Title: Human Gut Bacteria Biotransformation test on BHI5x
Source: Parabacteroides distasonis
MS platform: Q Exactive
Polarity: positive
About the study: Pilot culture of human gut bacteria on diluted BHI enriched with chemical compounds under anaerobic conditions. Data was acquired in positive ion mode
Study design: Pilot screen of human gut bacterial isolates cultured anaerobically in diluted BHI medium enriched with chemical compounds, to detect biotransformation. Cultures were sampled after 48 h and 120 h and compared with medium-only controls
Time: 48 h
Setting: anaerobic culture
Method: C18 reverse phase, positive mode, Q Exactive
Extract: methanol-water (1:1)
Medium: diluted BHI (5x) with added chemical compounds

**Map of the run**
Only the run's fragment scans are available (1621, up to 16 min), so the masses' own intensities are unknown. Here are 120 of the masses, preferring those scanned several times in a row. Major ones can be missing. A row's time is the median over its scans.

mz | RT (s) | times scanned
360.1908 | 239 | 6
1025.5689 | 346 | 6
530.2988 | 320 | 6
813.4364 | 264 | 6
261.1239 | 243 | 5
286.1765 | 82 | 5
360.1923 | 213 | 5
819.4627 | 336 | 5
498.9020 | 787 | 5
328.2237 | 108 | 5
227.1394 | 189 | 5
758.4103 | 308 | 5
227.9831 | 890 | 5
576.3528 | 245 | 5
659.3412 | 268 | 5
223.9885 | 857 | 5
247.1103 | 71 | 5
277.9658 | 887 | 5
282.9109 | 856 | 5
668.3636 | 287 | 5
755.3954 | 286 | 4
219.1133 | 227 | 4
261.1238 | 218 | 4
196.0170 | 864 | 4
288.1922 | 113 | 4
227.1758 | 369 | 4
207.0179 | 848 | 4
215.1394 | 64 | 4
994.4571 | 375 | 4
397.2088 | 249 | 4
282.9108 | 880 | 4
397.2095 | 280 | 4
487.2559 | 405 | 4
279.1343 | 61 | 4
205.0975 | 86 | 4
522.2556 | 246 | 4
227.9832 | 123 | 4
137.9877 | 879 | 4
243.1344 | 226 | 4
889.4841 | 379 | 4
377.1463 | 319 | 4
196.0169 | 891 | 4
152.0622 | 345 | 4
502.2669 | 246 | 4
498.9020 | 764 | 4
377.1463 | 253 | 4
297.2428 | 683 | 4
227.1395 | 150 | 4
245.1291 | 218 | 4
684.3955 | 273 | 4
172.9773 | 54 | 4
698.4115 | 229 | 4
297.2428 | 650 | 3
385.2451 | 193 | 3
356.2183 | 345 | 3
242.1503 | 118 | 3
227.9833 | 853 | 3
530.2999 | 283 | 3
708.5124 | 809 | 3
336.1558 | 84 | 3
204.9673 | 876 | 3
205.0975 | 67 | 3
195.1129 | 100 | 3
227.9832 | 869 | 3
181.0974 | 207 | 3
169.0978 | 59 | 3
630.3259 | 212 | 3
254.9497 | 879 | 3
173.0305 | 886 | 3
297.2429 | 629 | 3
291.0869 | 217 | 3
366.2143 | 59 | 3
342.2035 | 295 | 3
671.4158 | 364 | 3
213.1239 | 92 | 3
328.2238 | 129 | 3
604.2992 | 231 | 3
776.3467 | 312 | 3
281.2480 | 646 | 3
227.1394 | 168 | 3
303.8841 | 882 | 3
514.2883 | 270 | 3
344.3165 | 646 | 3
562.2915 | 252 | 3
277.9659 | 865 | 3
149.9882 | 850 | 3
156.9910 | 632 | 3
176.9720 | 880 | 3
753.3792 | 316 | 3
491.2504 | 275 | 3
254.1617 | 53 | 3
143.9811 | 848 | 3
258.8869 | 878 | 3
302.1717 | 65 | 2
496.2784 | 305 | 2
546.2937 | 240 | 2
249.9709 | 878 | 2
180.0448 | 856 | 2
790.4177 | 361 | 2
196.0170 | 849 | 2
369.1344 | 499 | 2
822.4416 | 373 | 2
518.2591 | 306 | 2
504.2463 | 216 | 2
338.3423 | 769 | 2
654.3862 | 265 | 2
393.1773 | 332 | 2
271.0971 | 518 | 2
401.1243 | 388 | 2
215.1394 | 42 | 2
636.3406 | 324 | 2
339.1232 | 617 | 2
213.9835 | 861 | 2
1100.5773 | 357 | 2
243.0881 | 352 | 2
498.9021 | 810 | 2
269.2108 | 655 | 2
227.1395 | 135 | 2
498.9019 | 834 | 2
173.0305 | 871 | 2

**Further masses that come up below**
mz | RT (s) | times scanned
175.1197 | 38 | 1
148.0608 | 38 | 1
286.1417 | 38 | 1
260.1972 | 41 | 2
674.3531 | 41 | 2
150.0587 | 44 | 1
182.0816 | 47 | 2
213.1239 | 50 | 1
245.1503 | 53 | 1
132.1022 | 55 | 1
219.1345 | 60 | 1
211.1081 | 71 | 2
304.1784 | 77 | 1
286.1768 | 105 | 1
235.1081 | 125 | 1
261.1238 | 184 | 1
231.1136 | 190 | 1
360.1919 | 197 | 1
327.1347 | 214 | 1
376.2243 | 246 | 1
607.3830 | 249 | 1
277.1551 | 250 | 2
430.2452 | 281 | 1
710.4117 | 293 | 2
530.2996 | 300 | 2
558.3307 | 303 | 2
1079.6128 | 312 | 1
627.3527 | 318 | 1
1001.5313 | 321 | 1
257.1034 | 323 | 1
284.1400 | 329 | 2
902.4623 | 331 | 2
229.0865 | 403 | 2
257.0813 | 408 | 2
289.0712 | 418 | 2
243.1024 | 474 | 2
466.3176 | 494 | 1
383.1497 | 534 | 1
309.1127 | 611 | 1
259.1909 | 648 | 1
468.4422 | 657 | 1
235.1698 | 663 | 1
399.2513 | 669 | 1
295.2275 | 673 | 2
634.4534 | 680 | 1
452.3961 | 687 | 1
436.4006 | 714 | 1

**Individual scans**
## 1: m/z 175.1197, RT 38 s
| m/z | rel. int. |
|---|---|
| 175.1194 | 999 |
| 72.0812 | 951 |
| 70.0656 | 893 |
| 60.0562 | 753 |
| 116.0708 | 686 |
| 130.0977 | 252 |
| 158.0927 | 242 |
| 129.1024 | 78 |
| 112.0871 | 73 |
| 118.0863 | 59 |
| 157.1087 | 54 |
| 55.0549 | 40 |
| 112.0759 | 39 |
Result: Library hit: Arginine; C6H14N4O2; [M+H]+; N=C(N)NCCCC(N)C(=O)O.
Peak assignments: 175.1194: C6H15N4O2+ (precursor); 158.0927: C6H12N3O2+ (loss of NH3); 157.1087: C6H13N4O+ (loss of H2O); 130.0977: C5H12N3O+ (loss of CH3NO); 116.0708: C5H10NO2+ (piece *CCCC(N)C(=O)O); 112.0871: C5H10N3+ (loss of CH5NO2); 72.0812: C4H10N+ (loss of C2H5N3O2); 70.0656: C4H8N+ (loss of C2H7N3O2)

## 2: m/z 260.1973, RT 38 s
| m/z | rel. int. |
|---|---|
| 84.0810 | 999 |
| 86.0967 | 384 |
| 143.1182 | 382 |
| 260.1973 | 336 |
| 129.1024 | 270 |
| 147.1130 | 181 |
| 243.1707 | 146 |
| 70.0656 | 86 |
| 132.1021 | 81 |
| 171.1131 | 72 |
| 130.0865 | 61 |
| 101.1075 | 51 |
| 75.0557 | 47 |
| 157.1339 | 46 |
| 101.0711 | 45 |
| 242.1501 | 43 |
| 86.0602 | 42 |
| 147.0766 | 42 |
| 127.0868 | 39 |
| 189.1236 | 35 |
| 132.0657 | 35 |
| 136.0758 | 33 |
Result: Level 3: C12H25N3O3 | [M+H]+ | Lysyl-Isoleucine or isomer | CCC(C)C(NC(=O)C(N)CCCCN)C(=O)O The spectrum does not separate it from H-Lys-Leu-OH (CC(C)CC(NC(=O)C(N)CCCCN)C(=O)O).
Peak assignments: 260.1973: C12H26N3O3+ (precursor); 243.1707: C12H23N2O3+ (loss of NH3); 171.1131: C8H15N2O2+ (loss of C4H11NO); 147.1130: C6H15N2O2+ (loss of C6H11NO); 147.0766: C5H11N2O3+ (loss of C7H15N); 143.1182: C7H15N2O+ (loss of C5H11NO2); 132.1021: C6H14NO2+ (loss of C6H12N2O); 130.0865: C6H12NO2+ (loss of C6H14N2O); 129.1024: C6H13N2O+ (loss of C6H13NO2); 101.1075: C5H13N2+ (loss of C7H13NO3); 86.0967: C5H12N+ (loss of C7H14N2O3); 84.0810: C5H10N+ (loss of C7H16N2O3); 70.0656: C4H8N+ (loss of C8H18N2O3)

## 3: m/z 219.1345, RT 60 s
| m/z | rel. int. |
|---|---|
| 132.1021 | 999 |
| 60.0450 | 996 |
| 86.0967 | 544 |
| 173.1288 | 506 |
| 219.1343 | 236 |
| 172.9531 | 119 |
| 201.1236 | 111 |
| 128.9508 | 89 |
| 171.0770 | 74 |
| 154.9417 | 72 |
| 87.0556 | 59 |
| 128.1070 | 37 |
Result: Level 2: Serylleucine | C9H18N2O4 | [M+H]+ | C(CC(C)C)(NC(=O)C(N)CO)C(=O)O Regioisomers cannot be ruled out by MS2.
Peak assignments: 219.1343: C9H19N2O4+ (precursor); 201.1236: C9H17N2O3+ (loss of H2O); 173.1288: C8H17N2O2+ (loss of CH2O2); 132.1021: C6H14NO2+ (loss of C3H5NO2); 128.1070: C7H14NO+ (loss of C2H5NO3); 87.0556: C3H7N2O+ (loss of C6H12O3); 86.0967: C5H12N+ (loss of C4H7NO4); 60.0450: C2H6NO+ (loss of C7H13NO3)

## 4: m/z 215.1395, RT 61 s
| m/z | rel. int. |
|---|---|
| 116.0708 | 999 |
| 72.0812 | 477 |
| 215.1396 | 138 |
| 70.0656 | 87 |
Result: Neutral formula C10H18N2O3 ([M+H]+); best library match Valylproline, SMILES CC(C)C(N)C(=O)N1CCCC1C(=O)O.
Peak assignments: 215.1396: C10H19N2O3+ (precursor); 116.0708: C5H10NO2+ (piece *N1CCCC1C(=O)O); 72.0812: C4H10N+ valine immonium; 70.0656: C4H8N+ pyrrolinium (proline/pyrrolidine immonium)

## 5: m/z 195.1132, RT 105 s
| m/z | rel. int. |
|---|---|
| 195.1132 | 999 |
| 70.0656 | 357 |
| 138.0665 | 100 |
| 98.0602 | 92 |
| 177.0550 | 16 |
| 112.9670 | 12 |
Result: [M+H]+ of C10H14N2O2; a weak lead is O=C1C2CCCN2C(=O)C2CCCN12 or something close to it. Likely class: Carboxylic acids and derivatives.
Peak assignments: 195.1132: C10H15N2O2+ (precursor); 98.0602: C5H8NO+ (loss of C5H7NO); 70.0656: C4H8N+ (loss of C6H7NO2)

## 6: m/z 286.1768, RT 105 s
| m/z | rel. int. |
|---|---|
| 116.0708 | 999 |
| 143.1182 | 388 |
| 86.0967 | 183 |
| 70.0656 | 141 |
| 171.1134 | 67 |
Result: [M+H]+ of C13H23N3O4; a weak lead is Ala-Val-Pro, CC(N)C(=O)NC(C(=O)N1CCCC1C(=O)O)C(C)C or something close to it.
Peak assignments: 171.1134: C8H15N2O2+ (loss of C5H9NO2); 143.1182: C7H15N2O+ (loss of C6H9NO3); 116.0708: C5H10NO2+ (loss of C8H14N2O2); 86.0967: C5H12N+; 70.0656: C4H8N+

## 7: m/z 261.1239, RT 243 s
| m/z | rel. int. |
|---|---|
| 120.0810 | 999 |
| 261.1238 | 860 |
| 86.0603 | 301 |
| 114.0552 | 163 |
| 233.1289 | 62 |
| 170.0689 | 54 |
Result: Formula C14H16N2O3, ion [M+H]+. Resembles cyclo(Phe-4-Hyp) (O=C1NC(Cc2ccccc2)C(=O)N2CC(O)CC12) but not peak for peak; possibly an isomer. The isomer cyclo(-L-Phe-D-6-Hyp) (O=C1C(Cc2ccccc2)NC(=O)C2(O)CCCN12) fits about as well.
Peak assignments: 261.1238: C14H17N2O3+ (precursor); 233.1289: C13H17N2O2+ (loss of CO); 120.0810: C8H10N+ (loss of C6H7NO3); 114.0552: C5H8NO2+ (loss of C9H9NO)

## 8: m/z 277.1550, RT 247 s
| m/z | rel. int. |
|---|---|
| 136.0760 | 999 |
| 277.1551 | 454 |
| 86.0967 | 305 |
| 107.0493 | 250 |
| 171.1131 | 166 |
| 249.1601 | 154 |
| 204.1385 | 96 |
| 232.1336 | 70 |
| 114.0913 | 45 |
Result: Cyclo(Tyr-Leu), C15H20N2O3, [M+H]+, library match (level 2). SMILES CC(C)CC1NC(=O)C(Cc2ccc(O)cc2)NC1=O A positional isomer or stereoisomer could give the same spectrum.
Peak assignments: 277.1551: C15H21N2O3+ (precursor); 249.1601: C14H21N2O2+ (loss of CO); 232.1336: C14H18NO2+ (loss of CH3NO); 204.1385: C13H18NO+ (loss of C2H3NO2); 171.1131: C8H15N2O2+ (loss of C7H6O); 136.0760: C8H10NO+ (loss of C7H11NO2); 114.0913: C6H12NO+ (loss of C9H9NO2); 107.0493: C7H7O+ (loss of C8H14N2O2); 86.0967: C5H12N+ (loss of C10H9NO3)

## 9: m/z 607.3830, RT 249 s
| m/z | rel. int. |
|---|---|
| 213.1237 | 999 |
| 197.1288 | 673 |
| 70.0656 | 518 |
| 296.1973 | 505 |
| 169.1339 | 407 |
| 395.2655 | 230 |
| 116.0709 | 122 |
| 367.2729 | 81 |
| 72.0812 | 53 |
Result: [M+H]+ of C30H50N6O7; a weak lead is CC(C)C(NC(=O)C1CCCN1)C(=O)NC(C(=O)NC(C(=O)N1CCCC1C(=O)N1CCCC1C(=O)O)C(C)C)C(C)C or something close to it.
Peak assignments: 395.2655: C20H35N4O4+; 296.1973: C15H26N3O3+; 213.1237: C10H17N2O3+; 197.1288: C10H17N2O2+; 169.1339: C9H17N2O+; 116.0709: C5H10NO2+; 72.0812: C4H10N+; 70.0656: C4H8N+

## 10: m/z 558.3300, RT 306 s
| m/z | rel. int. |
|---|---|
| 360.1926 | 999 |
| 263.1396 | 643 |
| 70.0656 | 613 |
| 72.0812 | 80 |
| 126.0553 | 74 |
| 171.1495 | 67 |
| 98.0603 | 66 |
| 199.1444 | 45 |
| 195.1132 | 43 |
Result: Likely CC(C)C(N)C(=O)NC(C(=O)N1CCCC1C(=O)N1CCCC1C(=O)NC(Cc1ccccc1)C(=O)O)C(C)C or a close isomer (C29H43N5O6, [M+H]+). Likely class: Polypeptides.
Peak assignments: 360.1926: C19H26N3O4+ (loss of C10H18N2O2); 263.1396: C14H19N2O3+; 199.1444: C10H19N2O2+; 195.1132: C10H15N2O2+; 171.1495: C9H19N2O+; 126.0553: C6H8NO2+; 98.0603: C5H8NO+; 72.0812: C4H10N+; 70.0656: C4H8N+

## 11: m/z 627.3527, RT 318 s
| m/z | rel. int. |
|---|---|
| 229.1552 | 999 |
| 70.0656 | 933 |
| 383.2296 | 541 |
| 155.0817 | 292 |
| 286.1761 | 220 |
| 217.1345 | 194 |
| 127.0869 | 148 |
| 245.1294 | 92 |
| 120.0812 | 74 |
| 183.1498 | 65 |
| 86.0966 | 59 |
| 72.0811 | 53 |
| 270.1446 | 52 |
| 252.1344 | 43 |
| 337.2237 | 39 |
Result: Likely Isoleucine, L-prolyl-phenylalanyl-prolylglycyl-prolyl-, CCC(C)C(NC(=O)C1CCCN1C(=O)CNC(=O)C1CCCN1C(=O)C(Cc1ccccc1)NC(=O)C1CCCN1)C(=O)O or a close isomer (C32H46N6O7, [M+H]+).
Peak assignments: 383.2296: C18H31N4O5+; 286.1761: C13H24N3O4+; 270.1446: C12H20N3O4+; 252.1344: C12H18N3O3+; 245.1294: C14H17N2O2+; 229.1552: C11H21N2O3+; 217.1345: C13H17N2O+; 183.1498: C10H19N2O+; 155.0817: C7H11N2O2+; 127.0869: C6H11N2O+; 120.0812: C8H10N+; 86.0966: C5H12N+; 72.0811: C4H10N+; 70.0656: C4H8N+

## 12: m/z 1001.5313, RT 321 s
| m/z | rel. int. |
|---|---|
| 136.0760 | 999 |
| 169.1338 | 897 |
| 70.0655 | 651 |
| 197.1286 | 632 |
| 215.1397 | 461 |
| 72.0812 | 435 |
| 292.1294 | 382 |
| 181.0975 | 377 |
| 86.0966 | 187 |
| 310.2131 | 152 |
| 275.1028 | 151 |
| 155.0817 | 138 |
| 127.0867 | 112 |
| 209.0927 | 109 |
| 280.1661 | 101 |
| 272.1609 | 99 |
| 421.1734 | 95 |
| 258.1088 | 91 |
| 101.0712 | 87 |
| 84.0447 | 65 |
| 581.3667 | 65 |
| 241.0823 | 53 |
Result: Likely CC(C)CC(NC(=O)C(NC(=O)C1CCCN1C(=O)C(CCC(=O)O)NC(=O)C(CCC(N)=O)NC(=O)C(N)Cc1ccc(O)cc1)C(C)C)C(=O)NCC(=O)N1CCCC1C(=O)NC(C(=O)O)C(C)C or a close isomer (C47H72N10O14, [M+H]+).
Peak assignments: 310.2131: C16H28N3O3+; 292.1294: C14H18N3O4+; 280.1661: C14H22N3O3+; 275.1028: C14H15N2O4+; 272.1609: C12H22N3O4+; 258.1088: C10H16N3O5+; 241.0823: C10H13N2O5+; 215.1397: C10H19N2O3+; 209.0927: C10H13N2O3+; 197.1286: C10H17N2O2+; 181.0975: C9H13N2O2+; 169.1338: C9H17N2O+; 155.0817: C7H11N2O2+; 136.0760: C8H10NO+; 127.0867: C6H11N2O+; 101.0712: C4H9N2O+; 86.0966: C5H12N+; 84.0447: C4H6NO+; 72.0812: C4H10N+; 70.0655: C4H8N+

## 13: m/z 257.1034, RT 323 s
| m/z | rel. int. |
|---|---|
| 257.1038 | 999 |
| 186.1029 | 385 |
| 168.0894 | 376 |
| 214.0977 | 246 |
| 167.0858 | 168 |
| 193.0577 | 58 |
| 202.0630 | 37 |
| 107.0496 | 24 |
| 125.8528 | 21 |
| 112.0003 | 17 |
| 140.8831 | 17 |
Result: [M+H]+ of C13H12N4O2, probably Lumiflavin, Cc1cc2nc3c(O)nc(=O)nc-3n(C)c2cc1C.
Peak assignments: 257.1038: C13H13N4O2+ (precursor); 214.0977: C12H12N3O+ (loss of HNCO); 186.1029: C11H12N3+ (loss of C2HNO2); 107.0496: C7H7O+ (loss of C6H6N4O)
Possible structures for C13H12N4O2 [M+H]+ (probability): Lumiflavin, Cc1cc2nc3c(O)nc(=O)nc-3n(C)c2cc1C: 0.75; none of these: 0.25

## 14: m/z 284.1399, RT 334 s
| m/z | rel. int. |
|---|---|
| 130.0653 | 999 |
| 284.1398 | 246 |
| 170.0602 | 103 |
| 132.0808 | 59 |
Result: Neutral formula C16H17N3O2 ([M+H]+); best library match cyclo(L-Trp-L-Pro), SMILES O=C1NC(Cc2c[nH]c3ccccc23)C(=O)N2CCCC12.
Peak assignments: 284.1398: C16H18N3O2+ (precursor); 170.0602: C11H8NO+ (loss of C5H10N2O); 132.0808: C9H10N+ (piece *Cc1c[nH]c2ccccc12); 130.0653: C9H8N+ indolylmethyl (quinolinium)

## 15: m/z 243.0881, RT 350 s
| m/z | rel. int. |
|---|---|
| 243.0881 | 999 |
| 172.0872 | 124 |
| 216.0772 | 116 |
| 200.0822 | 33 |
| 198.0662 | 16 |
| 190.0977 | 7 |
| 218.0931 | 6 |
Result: [M+H]+, C12H10N4O2, Cc1cc2nc3nc(O)nc(O)c3nc2cc1C, lumichrome [level 2].
Peak assignments: 243.0881: C12H11N4O2+ (precursor); 216.0772: C11H10N3O2+ (loss of HCN); 200.0822: C11H10N3O+ (loss of HNCO); 198.0662: C11H8N3O+ (loss of CH3NO); 172.0872: C10H10N3+ (loss of C2HNO2)

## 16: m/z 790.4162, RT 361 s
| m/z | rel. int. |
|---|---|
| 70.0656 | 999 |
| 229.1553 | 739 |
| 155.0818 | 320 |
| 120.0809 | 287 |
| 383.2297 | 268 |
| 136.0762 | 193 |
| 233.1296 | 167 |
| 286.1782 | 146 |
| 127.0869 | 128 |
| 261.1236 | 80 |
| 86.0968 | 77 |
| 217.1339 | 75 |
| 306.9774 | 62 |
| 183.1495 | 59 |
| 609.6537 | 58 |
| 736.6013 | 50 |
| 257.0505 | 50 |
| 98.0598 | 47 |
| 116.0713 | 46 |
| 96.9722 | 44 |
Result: [M+H]+ of C41H55N7O9; a weak lead is CCC(C)C(NC(=O)C1CCCN1C(=O)CNC(=O)C1CCCN1C(=O)C(Cc1ccccc1)NC(=O)C1CCCN1C(=O)C(N)Cc1ccc(O)cc1)C(=O)O or something close to it.
Peak assignments: 383.2297: C18H31N4O5+; 286.1782: C14H20N7+; 261.1236: C14H17N2O3+; 233.1296: C13H17N2O2+; 229.1553: C11H21N2O3+; 217.1339: C13H17N2O+; 183.1495: C10H19N2O+; 155.0818: C7H11N2O2+; 136.0762: C8H10NO+; 127.0869: C6H11N2O+; 120.0809: C8H10N+; 116.0713: C5H10NO2+; 98.0598: C5H8NO+; 86.0968: C5H12N+; 70.0656: C4H8N+

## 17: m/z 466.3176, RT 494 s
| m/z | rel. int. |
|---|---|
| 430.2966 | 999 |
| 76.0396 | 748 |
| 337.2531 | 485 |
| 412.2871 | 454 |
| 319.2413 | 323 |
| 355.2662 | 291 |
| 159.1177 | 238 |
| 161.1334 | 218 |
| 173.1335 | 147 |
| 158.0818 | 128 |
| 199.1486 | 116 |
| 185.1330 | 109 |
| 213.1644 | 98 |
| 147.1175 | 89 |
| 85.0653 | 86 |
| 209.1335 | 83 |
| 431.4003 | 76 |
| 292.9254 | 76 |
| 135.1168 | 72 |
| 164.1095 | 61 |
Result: [M+H]+ of C26H43NO6; best candidate, uncertain: glycohyocholic acid, CC(CCC(=O)NCC(=O)O)C1CCC2C3C(O)C(O)C4CC(O)CCC4(C)C3CCC12C.
Peak assignments: 430.2966: C26H40NO4+ (loss of 2 H2O); 337.2531: C24H33O+; 213.1644: C16H21+; 209.1335: C16H17+; 199.1486: C15H19+; 185.1330: C14H17+; 173.1335: C13H17+; 161.1334: C12H17+; 159.1177: C12H15+; 158.0818: C7H12NO3+; 147.1175: C11H15+; 135.1168: C10H15+; 85.0653: C5H9O+; 76.0396: C2H6NO2+
Possible structures for C26H43NO6 [M+H]+ (probability): glycohyocholic acid, CC(CCC(=O)NCC(=O)O)C1CCC2C3C(O)C(O)C4CC(O)CCC4(C)C3CCC12C: 0.68; none of these: 0.32

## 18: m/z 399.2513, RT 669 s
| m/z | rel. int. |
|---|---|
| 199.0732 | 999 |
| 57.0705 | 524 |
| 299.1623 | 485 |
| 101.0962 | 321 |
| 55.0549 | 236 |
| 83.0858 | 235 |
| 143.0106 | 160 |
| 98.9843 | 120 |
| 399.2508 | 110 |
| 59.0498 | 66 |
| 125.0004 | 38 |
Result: Tri(butoxyethyl)phosphate, CCCCOCCOP(=O)(OCCOCCCC)OCCOCCCC; C18H39O7P, [M+H]+. No standard was run.
Peak assignments: 399.2508: C18H40O7P+ (precursor); 299.1623: C12H28O6P+ (piece *OP(=O)(OCCOCCCC)OCCOCCCC); 199.0732: C6H16O5P+; 143.0106: C2H8O5P+; 101.0962: C6H13O+ (piece *CCOCCCC); 98.9843: H4O4P+; 83.0858: C6H11+; 59.0498: C3H7O+; 57.0705: C4H9+ (piece *CCCC); 55.0549: C4H7+
Possible structures for C18H39O7P [M+H]+ (probability): Tri(butoxyethyl)phosphate, CCCCOCCOP(=O)(OCCOCCCC)OCCOCCCC: 0.97; none of these: 0.03

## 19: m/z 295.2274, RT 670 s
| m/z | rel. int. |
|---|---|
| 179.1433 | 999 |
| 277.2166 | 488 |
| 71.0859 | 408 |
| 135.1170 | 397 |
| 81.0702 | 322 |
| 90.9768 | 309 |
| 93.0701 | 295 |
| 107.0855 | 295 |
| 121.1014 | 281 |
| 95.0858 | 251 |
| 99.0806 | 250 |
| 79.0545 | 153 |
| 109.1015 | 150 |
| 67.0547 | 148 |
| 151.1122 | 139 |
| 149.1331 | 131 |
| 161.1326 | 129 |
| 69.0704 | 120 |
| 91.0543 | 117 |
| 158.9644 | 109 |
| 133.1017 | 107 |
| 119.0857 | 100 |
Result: [M+H]+ of FA 18:3;O, C18H30O3; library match, given at the level the spectrum supports.
Peak assignments: 277.2166: C18H29O2+ (loss of H2O); 179.1433: C12H19O+ (loss of C6H12O2); 161.1326: C12H17+ (loss of C6H14O3); 151.1122: C10H15O+ (loss of C8H16O2); 149.1331: C11H17+ (loss of C7H14O3); 135.1170: C10H15+ (loss of C8H16O3); 133.1017: C10H13+ (loss of C8H18O3); 121.1014: C9H13+ (loss of C9H18O3); 119.0857: C9H11+ (loss of C9H20O3); 109.1015: C8H13+ (loss of C10H18O3); 107.0855: C8H11+ (loss of C10H20O3); 99.0806: C6H11O+ (loss of C12H20O2); 95.0858: C7H11+; 93.0701: C7H9+; 91.0543: C7H7+; 81.0702: C6H9+; 79.0545: C6H7+; 71.0859: C5H11+; 69.0704: C5H9+; 67.0547: C5H7+

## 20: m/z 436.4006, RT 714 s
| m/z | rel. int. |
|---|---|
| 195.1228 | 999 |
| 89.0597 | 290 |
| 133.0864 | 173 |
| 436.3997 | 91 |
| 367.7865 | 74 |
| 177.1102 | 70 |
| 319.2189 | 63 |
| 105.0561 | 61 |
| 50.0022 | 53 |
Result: [M+NH4]+ of C24H50O5; a weak lead is 2-[2-[2-(2-hexadecoxyethoxy)ethoxy]ethoxy]ethanol, CCCCCCCCCCCCCCCCOCCOCCOCCOCCO or something close to it.
Peak assignments: 436.3997: C24H54NO5+ (precursor); 195.1228: C8H19O5+

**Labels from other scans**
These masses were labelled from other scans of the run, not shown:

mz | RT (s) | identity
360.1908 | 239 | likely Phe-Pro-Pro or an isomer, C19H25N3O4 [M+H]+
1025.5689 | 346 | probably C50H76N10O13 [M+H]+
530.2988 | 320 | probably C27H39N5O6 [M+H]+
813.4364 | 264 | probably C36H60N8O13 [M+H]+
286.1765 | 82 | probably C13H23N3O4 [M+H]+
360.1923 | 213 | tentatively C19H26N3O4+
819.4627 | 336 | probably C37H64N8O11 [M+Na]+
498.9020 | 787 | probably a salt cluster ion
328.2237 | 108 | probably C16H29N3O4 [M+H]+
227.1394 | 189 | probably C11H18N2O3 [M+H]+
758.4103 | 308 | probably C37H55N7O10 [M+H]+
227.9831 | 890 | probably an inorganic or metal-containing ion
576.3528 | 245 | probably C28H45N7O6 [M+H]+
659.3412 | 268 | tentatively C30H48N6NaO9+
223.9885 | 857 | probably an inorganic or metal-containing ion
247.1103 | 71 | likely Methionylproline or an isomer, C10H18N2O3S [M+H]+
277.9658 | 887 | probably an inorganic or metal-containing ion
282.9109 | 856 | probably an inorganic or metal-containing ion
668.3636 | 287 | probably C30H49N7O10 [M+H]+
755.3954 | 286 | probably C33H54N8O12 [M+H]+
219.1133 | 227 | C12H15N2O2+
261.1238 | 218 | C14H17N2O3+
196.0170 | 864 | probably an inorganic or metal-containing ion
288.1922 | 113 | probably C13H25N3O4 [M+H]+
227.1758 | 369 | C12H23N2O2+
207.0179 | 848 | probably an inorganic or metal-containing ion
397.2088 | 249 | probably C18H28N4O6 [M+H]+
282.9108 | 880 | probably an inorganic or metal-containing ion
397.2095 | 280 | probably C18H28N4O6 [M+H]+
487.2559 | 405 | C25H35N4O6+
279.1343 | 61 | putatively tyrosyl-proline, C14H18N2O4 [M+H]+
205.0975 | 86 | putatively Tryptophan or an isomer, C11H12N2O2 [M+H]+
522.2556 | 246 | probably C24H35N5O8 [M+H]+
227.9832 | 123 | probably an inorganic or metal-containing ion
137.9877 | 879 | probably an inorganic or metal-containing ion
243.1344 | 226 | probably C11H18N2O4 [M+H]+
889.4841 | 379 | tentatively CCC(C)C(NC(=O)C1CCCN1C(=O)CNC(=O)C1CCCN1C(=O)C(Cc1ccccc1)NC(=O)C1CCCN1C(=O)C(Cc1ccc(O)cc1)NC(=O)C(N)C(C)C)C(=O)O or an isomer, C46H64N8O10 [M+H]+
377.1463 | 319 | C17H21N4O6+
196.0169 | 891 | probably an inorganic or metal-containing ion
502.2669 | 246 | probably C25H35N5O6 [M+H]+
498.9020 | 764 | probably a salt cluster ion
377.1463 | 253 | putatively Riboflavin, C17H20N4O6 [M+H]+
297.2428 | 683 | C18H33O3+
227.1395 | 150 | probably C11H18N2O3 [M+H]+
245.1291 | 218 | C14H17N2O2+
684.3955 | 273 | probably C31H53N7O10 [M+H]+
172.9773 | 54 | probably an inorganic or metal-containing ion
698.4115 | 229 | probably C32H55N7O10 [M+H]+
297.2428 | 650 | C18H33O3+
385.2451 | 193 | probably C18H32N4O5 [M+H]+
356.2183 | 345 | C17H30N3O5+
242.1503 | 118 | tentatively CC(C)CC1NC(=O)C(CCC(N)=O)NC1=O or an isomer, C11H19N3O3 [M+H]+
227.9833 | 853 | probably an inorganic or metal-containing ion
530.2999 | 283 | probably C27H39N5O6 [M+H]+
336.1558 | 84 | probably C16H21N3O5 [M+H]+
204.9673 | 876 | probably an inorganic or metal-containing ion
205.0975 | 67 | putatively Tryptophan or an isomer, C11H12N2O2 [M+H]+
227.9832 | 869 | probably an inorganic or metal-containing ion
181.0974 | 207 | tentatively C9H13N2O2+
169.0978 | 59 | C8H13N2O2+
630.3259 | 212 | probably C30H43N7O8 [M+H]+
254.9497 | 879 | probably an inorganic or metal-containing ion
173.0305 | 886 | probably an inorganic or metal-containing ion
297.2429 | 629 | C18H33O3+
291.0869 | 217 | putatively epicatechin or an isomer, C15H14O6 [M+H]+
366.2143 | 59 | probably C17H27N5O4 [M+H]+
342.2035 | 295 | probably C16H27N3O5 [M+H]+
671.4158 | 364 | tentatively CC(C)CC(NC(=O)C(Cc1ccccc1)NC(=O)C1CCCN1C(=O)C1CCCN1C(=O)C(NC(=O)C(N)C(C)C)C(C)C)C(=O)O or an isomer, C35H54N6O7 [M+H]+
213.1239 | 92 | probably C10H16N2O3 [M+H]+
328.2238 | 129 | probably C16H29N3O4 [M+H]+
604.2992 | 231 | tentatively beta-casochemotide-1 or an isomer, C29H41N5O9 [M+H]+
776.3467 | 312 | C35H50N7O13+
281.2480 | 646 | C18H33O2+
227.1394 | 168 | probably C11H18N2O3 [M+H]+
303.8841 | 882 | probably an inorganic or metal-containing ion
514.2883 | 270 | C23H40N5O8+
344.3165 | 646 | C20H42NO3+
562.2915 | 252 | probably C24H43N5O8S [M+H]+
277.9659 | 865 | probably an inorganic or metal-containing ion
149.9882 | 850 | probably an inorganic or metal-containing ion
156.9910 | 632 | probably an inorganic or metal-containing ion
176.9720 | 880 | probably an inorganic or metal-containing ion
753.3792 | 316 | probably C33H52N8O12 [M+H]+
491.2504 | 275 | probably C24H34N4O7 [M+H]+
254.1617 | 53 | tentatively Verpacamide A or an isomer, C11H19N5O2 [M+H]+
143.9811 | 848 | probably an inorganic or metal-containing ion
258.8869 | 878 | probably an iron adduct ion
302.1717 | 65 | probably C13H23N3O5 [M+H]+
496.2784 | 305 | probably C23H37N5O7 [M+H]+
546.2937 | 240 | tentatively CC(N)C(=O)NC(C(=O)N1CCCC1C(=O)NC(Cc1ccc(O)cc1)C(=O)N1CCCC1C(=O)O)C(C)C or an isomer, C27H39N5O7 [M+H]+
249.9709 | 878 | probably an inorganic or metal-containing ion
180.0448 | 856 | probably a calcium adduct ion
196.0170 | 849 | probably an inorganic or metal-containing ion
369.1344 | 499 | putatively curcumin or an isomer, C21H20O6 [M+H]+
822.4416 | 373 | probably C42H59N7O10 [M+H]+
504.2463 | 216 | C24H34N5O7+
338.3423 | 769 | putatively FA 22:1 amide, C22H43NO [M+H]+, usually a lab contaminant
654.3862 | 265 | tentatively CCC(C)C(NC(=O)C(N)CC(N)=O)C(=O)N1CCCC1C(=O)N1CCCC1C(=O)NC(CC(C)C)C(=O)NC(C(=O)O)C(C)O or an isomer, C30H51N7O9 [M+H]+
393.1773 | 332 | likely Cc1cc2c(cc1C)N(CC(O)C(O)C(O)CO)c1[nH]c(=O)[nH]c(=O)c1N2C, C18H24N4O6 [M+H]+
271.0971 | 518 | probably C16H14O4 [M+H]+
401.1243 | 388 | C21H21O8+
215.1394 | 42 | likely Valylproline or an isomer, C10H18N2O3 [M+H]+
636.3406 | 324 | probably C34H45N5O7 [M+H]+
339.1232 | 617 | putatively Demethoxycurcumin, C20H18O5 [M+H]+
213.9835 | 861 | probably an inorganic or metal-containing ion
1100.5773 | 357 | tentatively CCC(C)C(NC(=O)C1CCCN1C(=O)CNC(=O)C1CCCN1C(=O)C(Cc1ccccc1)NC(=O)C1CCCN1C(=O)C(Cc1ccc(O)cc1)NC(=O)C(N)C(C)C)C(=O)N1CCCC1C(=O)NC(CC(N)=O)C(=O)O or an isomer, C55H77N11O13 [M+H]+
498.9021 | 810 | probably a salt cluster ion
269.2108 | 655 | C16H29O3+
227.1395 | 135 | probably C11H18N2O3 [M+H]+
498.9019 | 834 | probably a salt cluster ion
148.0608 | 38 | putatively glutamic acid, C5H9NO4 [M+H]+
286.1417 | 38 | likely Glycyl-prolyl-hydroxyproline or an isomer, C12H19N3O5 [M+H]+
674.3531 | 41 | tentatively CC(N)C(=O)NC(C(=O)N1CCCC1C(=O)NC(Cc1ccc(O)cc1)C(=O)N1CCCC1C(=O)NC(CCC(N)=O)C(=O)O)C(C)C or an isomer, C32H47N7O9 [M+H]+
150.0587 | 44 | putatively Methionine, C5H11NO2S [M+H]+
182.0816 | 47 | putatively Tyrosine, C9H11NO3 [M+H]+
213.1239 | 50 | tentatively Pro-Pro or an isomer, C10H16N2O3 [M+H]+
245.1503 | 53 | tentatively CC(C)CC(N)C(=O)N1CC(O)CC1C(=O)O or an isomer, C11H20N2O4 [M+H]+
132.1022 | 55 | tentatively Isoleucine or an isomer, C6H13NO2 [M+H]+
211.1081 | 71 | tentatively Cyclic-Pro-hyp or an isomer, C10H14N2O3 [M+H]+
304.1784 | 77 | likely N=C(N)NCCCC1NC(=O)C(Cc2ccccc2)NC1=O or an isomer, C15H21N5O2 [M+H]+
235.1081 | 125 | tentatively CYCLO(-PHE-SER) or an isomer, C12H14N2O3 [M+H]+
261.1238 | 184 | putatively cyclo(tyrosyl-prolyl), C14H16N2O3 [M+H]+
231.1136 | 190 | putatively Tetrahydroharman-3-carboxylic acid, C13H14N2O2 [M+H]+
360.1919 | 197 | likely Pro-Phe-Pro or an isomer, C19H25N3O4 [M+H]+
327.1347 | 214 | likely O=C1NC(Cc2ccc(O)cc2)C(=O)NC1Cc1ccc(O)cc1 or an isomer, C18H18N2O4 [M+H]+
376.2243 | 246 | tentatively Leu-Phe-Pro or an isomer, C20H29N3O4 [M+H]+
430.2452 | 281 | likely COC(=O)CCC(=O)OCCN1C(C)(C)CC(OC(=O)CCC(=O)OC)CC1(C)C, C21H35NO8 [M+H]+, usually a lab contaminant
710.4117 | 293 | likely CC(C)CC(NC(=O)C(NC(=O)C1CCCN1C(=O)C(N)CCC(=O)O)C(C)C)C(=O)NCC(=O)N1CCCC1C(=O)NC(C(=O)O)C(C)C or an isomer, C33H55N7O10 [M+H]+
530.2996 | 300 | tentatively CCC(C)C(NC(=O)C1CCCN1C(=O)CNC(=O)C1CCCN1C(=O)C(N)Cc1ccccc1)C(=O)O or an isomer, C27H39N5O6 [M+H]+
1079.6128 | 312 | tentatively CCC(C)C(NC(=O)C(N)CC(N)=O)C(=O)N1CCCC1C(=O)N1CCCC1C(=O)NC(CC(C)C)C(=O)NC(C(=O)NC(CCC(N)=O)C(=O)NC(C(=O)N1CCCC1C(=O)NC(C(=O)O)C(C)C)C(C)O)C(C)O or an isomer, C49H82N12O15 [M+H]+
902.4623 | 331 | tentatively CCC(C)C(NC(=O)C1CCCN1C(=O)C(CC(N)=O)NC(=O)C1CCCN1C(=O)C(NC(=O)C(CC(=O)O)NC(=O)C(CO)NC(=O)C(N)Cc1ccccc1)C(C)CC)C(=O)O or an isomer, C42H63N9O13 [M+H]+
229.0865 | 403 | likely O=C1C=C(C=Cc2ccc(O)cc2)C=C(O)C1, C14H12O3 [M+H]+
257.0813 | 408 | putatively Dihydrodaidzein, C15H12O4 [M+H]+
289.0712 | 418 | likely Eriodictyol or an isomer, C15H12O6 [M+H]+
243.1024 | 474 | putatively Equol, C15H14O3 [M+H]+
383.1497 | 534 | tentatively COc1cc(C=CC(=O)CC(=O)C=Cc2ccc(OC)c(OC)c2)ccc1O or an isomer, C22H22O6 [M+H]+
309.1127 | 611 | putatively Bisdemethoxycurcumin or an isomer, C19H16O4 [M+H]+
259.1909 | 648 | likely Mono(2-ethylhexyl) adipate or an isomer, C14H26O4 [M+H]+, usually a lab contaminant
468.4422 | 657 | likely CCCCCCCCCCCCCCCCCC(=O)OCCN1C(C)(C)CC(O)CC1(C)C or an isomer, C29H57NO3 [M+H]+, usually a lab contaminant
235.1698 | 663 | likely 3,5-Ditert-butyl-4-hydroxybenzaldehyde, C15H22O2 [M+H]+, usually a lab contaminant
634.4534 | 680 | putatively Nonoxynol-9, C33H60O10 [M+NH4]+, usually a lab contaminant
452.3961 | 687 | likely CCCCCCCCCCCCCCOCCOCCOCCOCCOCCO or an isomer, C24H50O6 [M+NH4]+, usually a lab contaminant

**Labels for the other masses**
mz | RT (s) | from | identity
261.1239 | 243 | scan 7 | tentatively cyclo(Phe-4-Hyp) or an isomer, C14H16N2O3 [M+H]+
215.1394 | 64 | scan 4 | putatively Valylproline, C10H18N2O3 [M+H]+
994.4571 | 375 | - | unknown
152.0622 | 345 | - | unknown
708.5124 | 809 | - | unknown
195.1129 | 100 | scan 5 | tentatively O=C1C2CCCN2C(=O)C2CCCN12 or an isomer, C10H14N2O2 [M+H]+
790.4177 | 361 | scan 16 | tentatively CCC(C)C(NC(=O)C1CCCN1C(=O)CNC(=O)C1CCCN1C(=O)C(Cc1ccccc1)NC(=O)C1CCCN1C(=O)C(N)Cc1ccc(O)cc1)C(=O)O or an isomer, C41H55N7O9 [M+H]+
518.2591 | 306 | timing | probably [M+Na]+ of the molecule that gives 496.2784 (C23H37N5O7)
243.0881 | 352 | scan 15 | putatively lumichrome, C12H10N4O2 [M+H]+
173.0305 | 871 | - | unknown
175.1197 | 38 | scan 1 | putatively Arginine, C6H14N4O2 [M+H]+
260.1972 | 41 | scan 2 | tentatively Lysyl-Isoleucine or an isomer, C12H25N3O3 [M+H]+
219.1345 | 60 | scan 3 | putatively Serylleucine or an isomer, C9H18N2O4 [M+H]+
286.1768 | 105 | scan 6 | tentatively Ala-Val-Pro or an isomer, C13H23N3O4 [M+H]+
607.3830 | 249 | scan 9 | tentatively CC(C)C(NC(=O)C1CCCN1)C(=O)NC(C(=O)NC(C(=O)N1CCCC1C(=O)N1CCCC1C(=O)O)C(C)C)C(C)C or an isomer, C30H50N6O7 [M+H]+
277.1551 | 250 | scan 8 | putatively Cyclo(Tyr-Leu) or an isomer, C15H20N2O3 [M+H]+
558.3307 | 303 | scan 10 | likely CC(C)C(N)C(=O)NC(C(=O)N1CCCC1C(=O)N1CCCC1C(=O)NC(Cc1ccccc1)C(=O)O)C(C)C or an isomer, C29H43N5O6 [M+H]+
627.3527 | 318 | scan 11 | likely Isoleucine, L-prolyl-phenylalanyl-prolylglycyl-prolyl- or an isomer, C32H46N6O7 [M+H]+
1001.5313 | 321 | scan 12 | likely CC(C)CC(NC(=O)C(NC(=O)C1CCCN1C(=O)C(CCC(=O)O)NC(=O)C(CCC(N)=O)NC(=O)C(N)Cc1ccc(O)cc1)C(C)C)C(=O)NCC(=O)N1CCCC1C(=O)NC(C(=O)O)C(C)C or an isomer, C47H72N10O14 [M+H]+
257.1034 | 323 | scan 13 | likely Lumiflavin, C13H12N4O2 [M+H]+
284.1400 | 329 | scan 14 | putatively cyclo(L-Trp-L-Pro), C16H17N3O2 [M+H]+
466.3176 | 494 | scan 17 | tentatively glycohyocholic acid, C26H43NO6 [M+H]+
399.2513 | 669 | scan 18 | Tri(butoxyethyl)phosphate, C18H39O7P [M+H]+, usually a lab contaminant
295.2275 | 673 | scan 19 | putatively FA 18:3;O, C18H30O3 [M+H]+
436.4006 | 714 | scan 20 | tentatively 2-[2-[2-(2-hexadecoxyethoxy)ethoxy]ethoxy]ethanol or an isomer, C24H50O5 [M+NH4]+, usually a lab contaminant

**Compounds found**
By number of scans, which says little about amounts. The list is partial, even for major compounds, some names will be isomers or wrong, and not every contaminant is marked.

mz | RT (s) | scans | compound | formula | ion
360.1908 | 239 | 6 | likely Phe-Pro-Pro or an isomer | C19H25N3O4 | [M+H]+
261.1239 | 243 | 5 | tentatively cyclo(Phe-4-Hyp) or an isomer | C14H16N2O3 | [M+H]+
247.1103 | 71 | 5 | likely Methionylproline or an isomer | C10H18N2O3S | [M+H]+
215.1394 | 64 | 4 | putatively Valylproline | C10H18N2O3 | [M+H]+
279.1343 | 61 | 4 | putatively tyrosyl-proline | C14H18N2O4 | [M+H]+
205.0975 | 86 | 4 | putatively Tryptophan or an isomer | C11H12N2O2 | [M+H]+
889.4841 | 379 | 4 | tentatively CCC(C)C(NC(=O)C1CCCN1C(=O)CNC(=O)C1CCCN1C(=O)C(Cc1ccccc1)NC(=O)C1CCCN1C(=O)C(Cc1ccc(O)cc1)NC(=O)C(N)C(C)C)C(=O)O or an isomer | C46H64N8O10 | [M+H]+
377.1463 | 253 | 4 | putatively Riboflavin | C17H20N4O6 | [M+H]+
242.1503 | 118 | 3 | tentatively CC(C)CC1NC(=O)C(CCC(N)=O)NC1=O or an isomer | C11H19N3O3 | [M+H]+
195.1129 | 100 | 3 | tentatively O=C1C2CCCN2C(=O)C2CCCN12 or an isomer | C10H14N2O2 | [M+H]+
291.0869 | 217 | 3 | putatively epicatechin or an isomer | C15H14O6 | [M+H]+
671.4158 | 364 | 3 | tentatively CC(C)CC(NC(=O)C(Cc1ccccc1)NC(=O)C1CCCN1C(=O)C1CCCN1C(=O)C(NC(=O)C(N)C(C)C)C(C)C)C(=O)O or an isomer | C35H54N6O7 | [M+H]+
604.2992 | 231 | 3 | tentatively beta-casochemotide-1 or an isomer | C29H41N5O9 | [M+H]+
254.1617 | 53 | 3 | tentatively Verpacamide A or an isomer | C11H19N5O2 | [M+H]+
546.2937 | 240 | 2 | tentatively CC(N)C(=O)NC(C(=O)N1CCCC1C(=O)NC(Cc1ccc(O)cc1)C(=O)N1CCCC1C(=O)O)C(C)C or an isomer | C27H39N5O7 | [M+H]+
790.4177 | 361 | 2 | tentatively CCC(C)C(NC(=O)C1CCCN1C(=O)CNC(=O)C1CCCN1C(=O)C(Cc1ccccc1)NC(=O)C1CCCN1C(=O)C(N)Cc1ccc(O)cc1)C(=O)O or an isomer | C41H55N7O9 | [M+H]+
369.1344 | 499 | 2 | putatively curcumin or an isomer | C21H20O6 | [M+H]+
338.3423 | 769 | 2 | putatively FA 22:1 amide, usually a lab contaminant | C22H43NO | [M+H]+
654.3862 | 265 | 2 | tentatively CCC(C)C(NC(=O)C(N)CC(N)=O)C(=O)N1CCCC1C(=O)N1CCCC1C(=O)NC(CC(C)C)C(=O)NC(C(=O)O)C(C)O or an isomer | C30H51N7O9 | [M+H]+
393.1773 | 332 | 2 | likely Cc1cc2c(cc1C)N(CC(O)C(O)C(O)CO)c1[nH]c(=O)[nH]c(=O)c1N2C | C18H24N4O6 | [M+H]+
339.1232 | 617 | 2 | putatively Demethoxycurcumin | C20H18O5 | [M+H]+
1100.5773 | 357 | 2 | tentatively CCC(C)C(NC(=O)C1CCCN1C(=O)CNC(=O)C1CCCN1C(=O)C(Cc1ccccc1)NC(=O)C1CCCN1C(=O)C(Cc1ccc(O)cc1)NC(=O)C(N)C(C)C)C(=O)N1CCCC1C(=O)NC(CC(N)=O)C(=O)O or an isomer | C55H77N11O13 | [M+H]+
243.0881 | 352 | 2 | putatively lumichrome | C12H10N4O2 | [M+H]+
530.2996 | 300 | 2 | tentatively CCC(C)C(NC(=O)C1CCCN1C(=O)CNC(=O)C1CCCN1C(=O)C(N)Cc1ccccc1)C(=O)O or an isomer | C27H39N5O6 | [M+H]+
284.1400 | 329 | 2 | putatively cyclo(L-Trp-L-Pro) | C16H17N3O2 | [M+H]+
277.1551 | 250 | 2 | putatively Cyclo(Tyr-Leu) or an isomer | C15H20N2O3 | [M+H]+
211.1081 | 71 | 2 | tentatively Cyclic-Pro-hyp or an isomer | C10H14N2O3 | [M+H]+
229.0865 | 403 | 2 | likely O=C1C=C(C=Cc2ccc(O)cc2)C=C(O)C1 | C14H12O3 | [M+H]+
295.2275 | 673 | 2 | putatively FA 18:3;O | C18H30O3 | [M+H]+
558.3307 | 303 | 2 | likely CC(C)C(N)C(=O)NC(C(=O)N1CCCC1C(=O)N1CCCC1C(=O)NC(Cc1ccccc1)C(=O)O)C(C)C or an isomer | C29H43N5O6 | [M+H]+
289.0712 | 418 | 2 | likely Eriodictyol or an isomer | C15H12O6 | [M+H]+
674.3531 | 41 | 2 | tentatively CC(N)C(=O)NC(C(=O)N1CCCC1C(=O)NC(Cc1ccc(O)cc1)C(=O)N1CCCC1C(=O)NC(CCC(N)=O)C(=O)O)C(C)C or an isomer | C32H47N7O9 | [M+H]+
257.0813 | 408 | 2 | putatively Dihydrodaidzein | C15H12O4 | [M+H]+
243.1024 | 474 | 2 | putatively Equol | C15H14O3 | [M+H]+
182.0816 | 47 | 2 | putatively Tyrosine | C9H11NO3 | [M+H]+
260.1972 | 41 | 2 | tentatively Lysyl-Isoleucine or an isomer | C12H25N3O3 | [M+H]+
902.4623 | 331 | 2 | tentatively CCC(C)C(NC(=O)C1CCCN1C(=O)C(CC(N)=O)NC(=O)C1CCCN1C(=O)C(NC(=O)C(CC(=O)O)NC(=O)C(CO)NC(=O)C(N)Cc1ccccc1)C(C)CC)C(=O)O or an isomer | C42H63N9O13 | [M+H]+
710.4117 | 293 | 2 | likely CC(C)CC(NC(=O)C(NC(=O)C1CCCN1C(=O)C(N)CCC(=O)O)C(C)C)C(=O)NCC(=O)N1CCCC1C(=O)NC(C(=O)O)C(C)C or an isomer | C33H55N7O10 | [M+H]+
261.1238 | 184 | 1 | putatively cyclo(tyrosyl-prolyl) | C14H16N2O3 | [M+H]+
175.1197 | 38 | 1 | putatively Arginine | C6H14N4O2 | [M+H]+
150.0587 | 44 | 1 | putatively Methionine | C5H11NO2S | [M+H]+
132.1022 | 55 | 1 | tentatively Isoleucine or an isomer | C6H13NO2 | [M+H]+
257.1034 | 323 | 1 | likely Lumiflavin | C13H12N4O2 | [M+H]+
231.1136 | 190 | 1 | putatively Tetrahydroharman-3-carboxylic acid | C13H14N2O2 | [M+H]+
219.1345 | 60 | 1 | putatively Serylleucine or an isomer | C9H18N2O4 | [M+H]+
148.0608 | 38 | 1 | putatively glutamic acid | C5H9NO4 | [M+H]+
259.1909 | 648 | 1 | likely Mono(2-ethylhexyl) adipate or an isomer, usually a lab contaminant | C14H26O4 | [M+H]+
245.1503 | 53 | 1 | tentatively CC(C)CC(N)C(=O)N1CC(O)CC1C(=O)O or an isomer | C11H20N2O4 | [M+H]+
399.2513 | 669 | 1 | Tri(butoxyethyl)phosphate, usually a lab contaminant | C18H39O7P | [M+H]+
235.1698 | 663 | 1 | likely 3,5-Ditert-butyl-4-hydroxybenzaldehyde, usually a lab contaminant | C15H22O2 | [M+H]+
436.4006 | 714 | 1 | tentatively 2-[2-[2-(2-hexadecoxyethoxy)ethoxy]ethoxy]ethanol or an isomer, usually a lab contaminant | C24H50O5 | [M+NH4]+
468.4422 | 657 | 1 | likely CCCCCCCCCCCCCCCCCC(=O)OCCN1C(C)(C)CC(O)CC1(C)C or an isomer, usually a lab contaminant | C29H57NO3 | [M+H]+
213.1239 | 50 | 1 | tentatively Pro-Pro or an isomer | C10H16N2O3 | [M+H]+
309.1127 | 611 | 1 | putatively Bisdemethoxycurcumin or an isomer | C19H16O4 | [M+H]+
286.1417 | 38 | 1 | likely Glycyl-prolyl-hydroxyproline or an isomer | C12H19N3O5 | [M+H]+
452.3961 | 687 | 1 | likely CCCCCCCCCCCCCCOCCOCCOCCOCCOCCO or an isomer, usually a lab contaminant | C24H50O6 | [M+NH4]+
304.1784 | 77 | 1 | likely N=C(N)NCCCC1NC(=O)C(Cc2ccccc2)NC1=O or an isomer | C15H21N5O2 | [M+H]+
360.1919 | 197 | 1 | likely Pro-Phe-Pro or an isomer | C19H25N3O4 | [M+H]+
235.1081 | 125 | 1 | tentatively CYCLO(-PHE-SER) or an isomer | C12H14N2O3 | [M+H]+
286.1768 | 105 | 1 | tentatively Ala-Val-Pro or an isomer | C13H23N3O4 | [M+H]+
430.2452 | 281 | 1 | likely COC(=O)CCC(=O)OCCN1C(C)(C)CC(OC(=O)CCC(=O)OC)CC1(C)C, usually a lab contaminant | C21H35NO8 | [M+H]+
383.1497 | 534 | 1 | tentatively COc1cc(C=CC(=O)CC(=O)C=Cc2ccc(OC)c(OC)c2)ccc1O or an isomer | C22H22O6 | [M+H]+
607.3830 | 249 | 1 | tentatively CC(C)C(NC(=O)C1CCCN1)C(=O)NC(C(=O)NC(C(=O)N1CCCC1C(=O)N1CCCC1C(=O)O)C(C)C)C(C)C or an isomer | C30H50N6O7 | [M+H]+
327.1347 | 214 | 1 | likely O=C1NC(Cc2ccc(O)cc2)C(=O)NC1Cc1ccc(O)cc1 or an isomer | C18H18N2O4 | [M+H]+
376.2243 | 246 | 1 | tentatively Leu-Phe-Pro or an isomer | C20H29N3O4 | [M+H]+
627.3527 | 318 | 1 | likely Isoleucine, L-prolyl-phenylalanyl-prolylglycyl-prolyl- or an isomer | C32H46N6O7 | [M+H]+
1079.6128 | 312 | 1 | tentatively CCC(C)C(NC(=O)C(N)CC(N)=O)C(=O)N1CCCC1C(=O)N1CCCC1C(=O)NC(CC(C)C)C(=O)NC(C(=O)NC(CCC(N)=O)C(=O)NC(C(=O)N1CCCC1C(=O)NC(C(=O)O)C(C)C)C(C)O)C(C)O or an isomer | C49H82N12O15 | [M+H]+
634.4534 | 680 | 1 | putatively Nonoxynol-9, usually a lab contaminant | C33H60O10 | [M+NH4]+
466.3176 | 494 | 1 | tentatively glycohyocholic acid | C26H43NO6 | [M+H]+
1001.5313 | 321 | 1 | likely CC(C)CC(NC(=O)C(NC(=O)C1CCCN1C(=O)C(CCC(=O)O)NC(=O)C(CCC(N)=O)NC(=O)C(N)Cc1ccc(O)cc1)C(C)C)C(=O)NCC(=O)N1CCCC1C(=O)NC(C(=O)O)C(C)C or an isomer | C47H72N10O14 | [M+H]+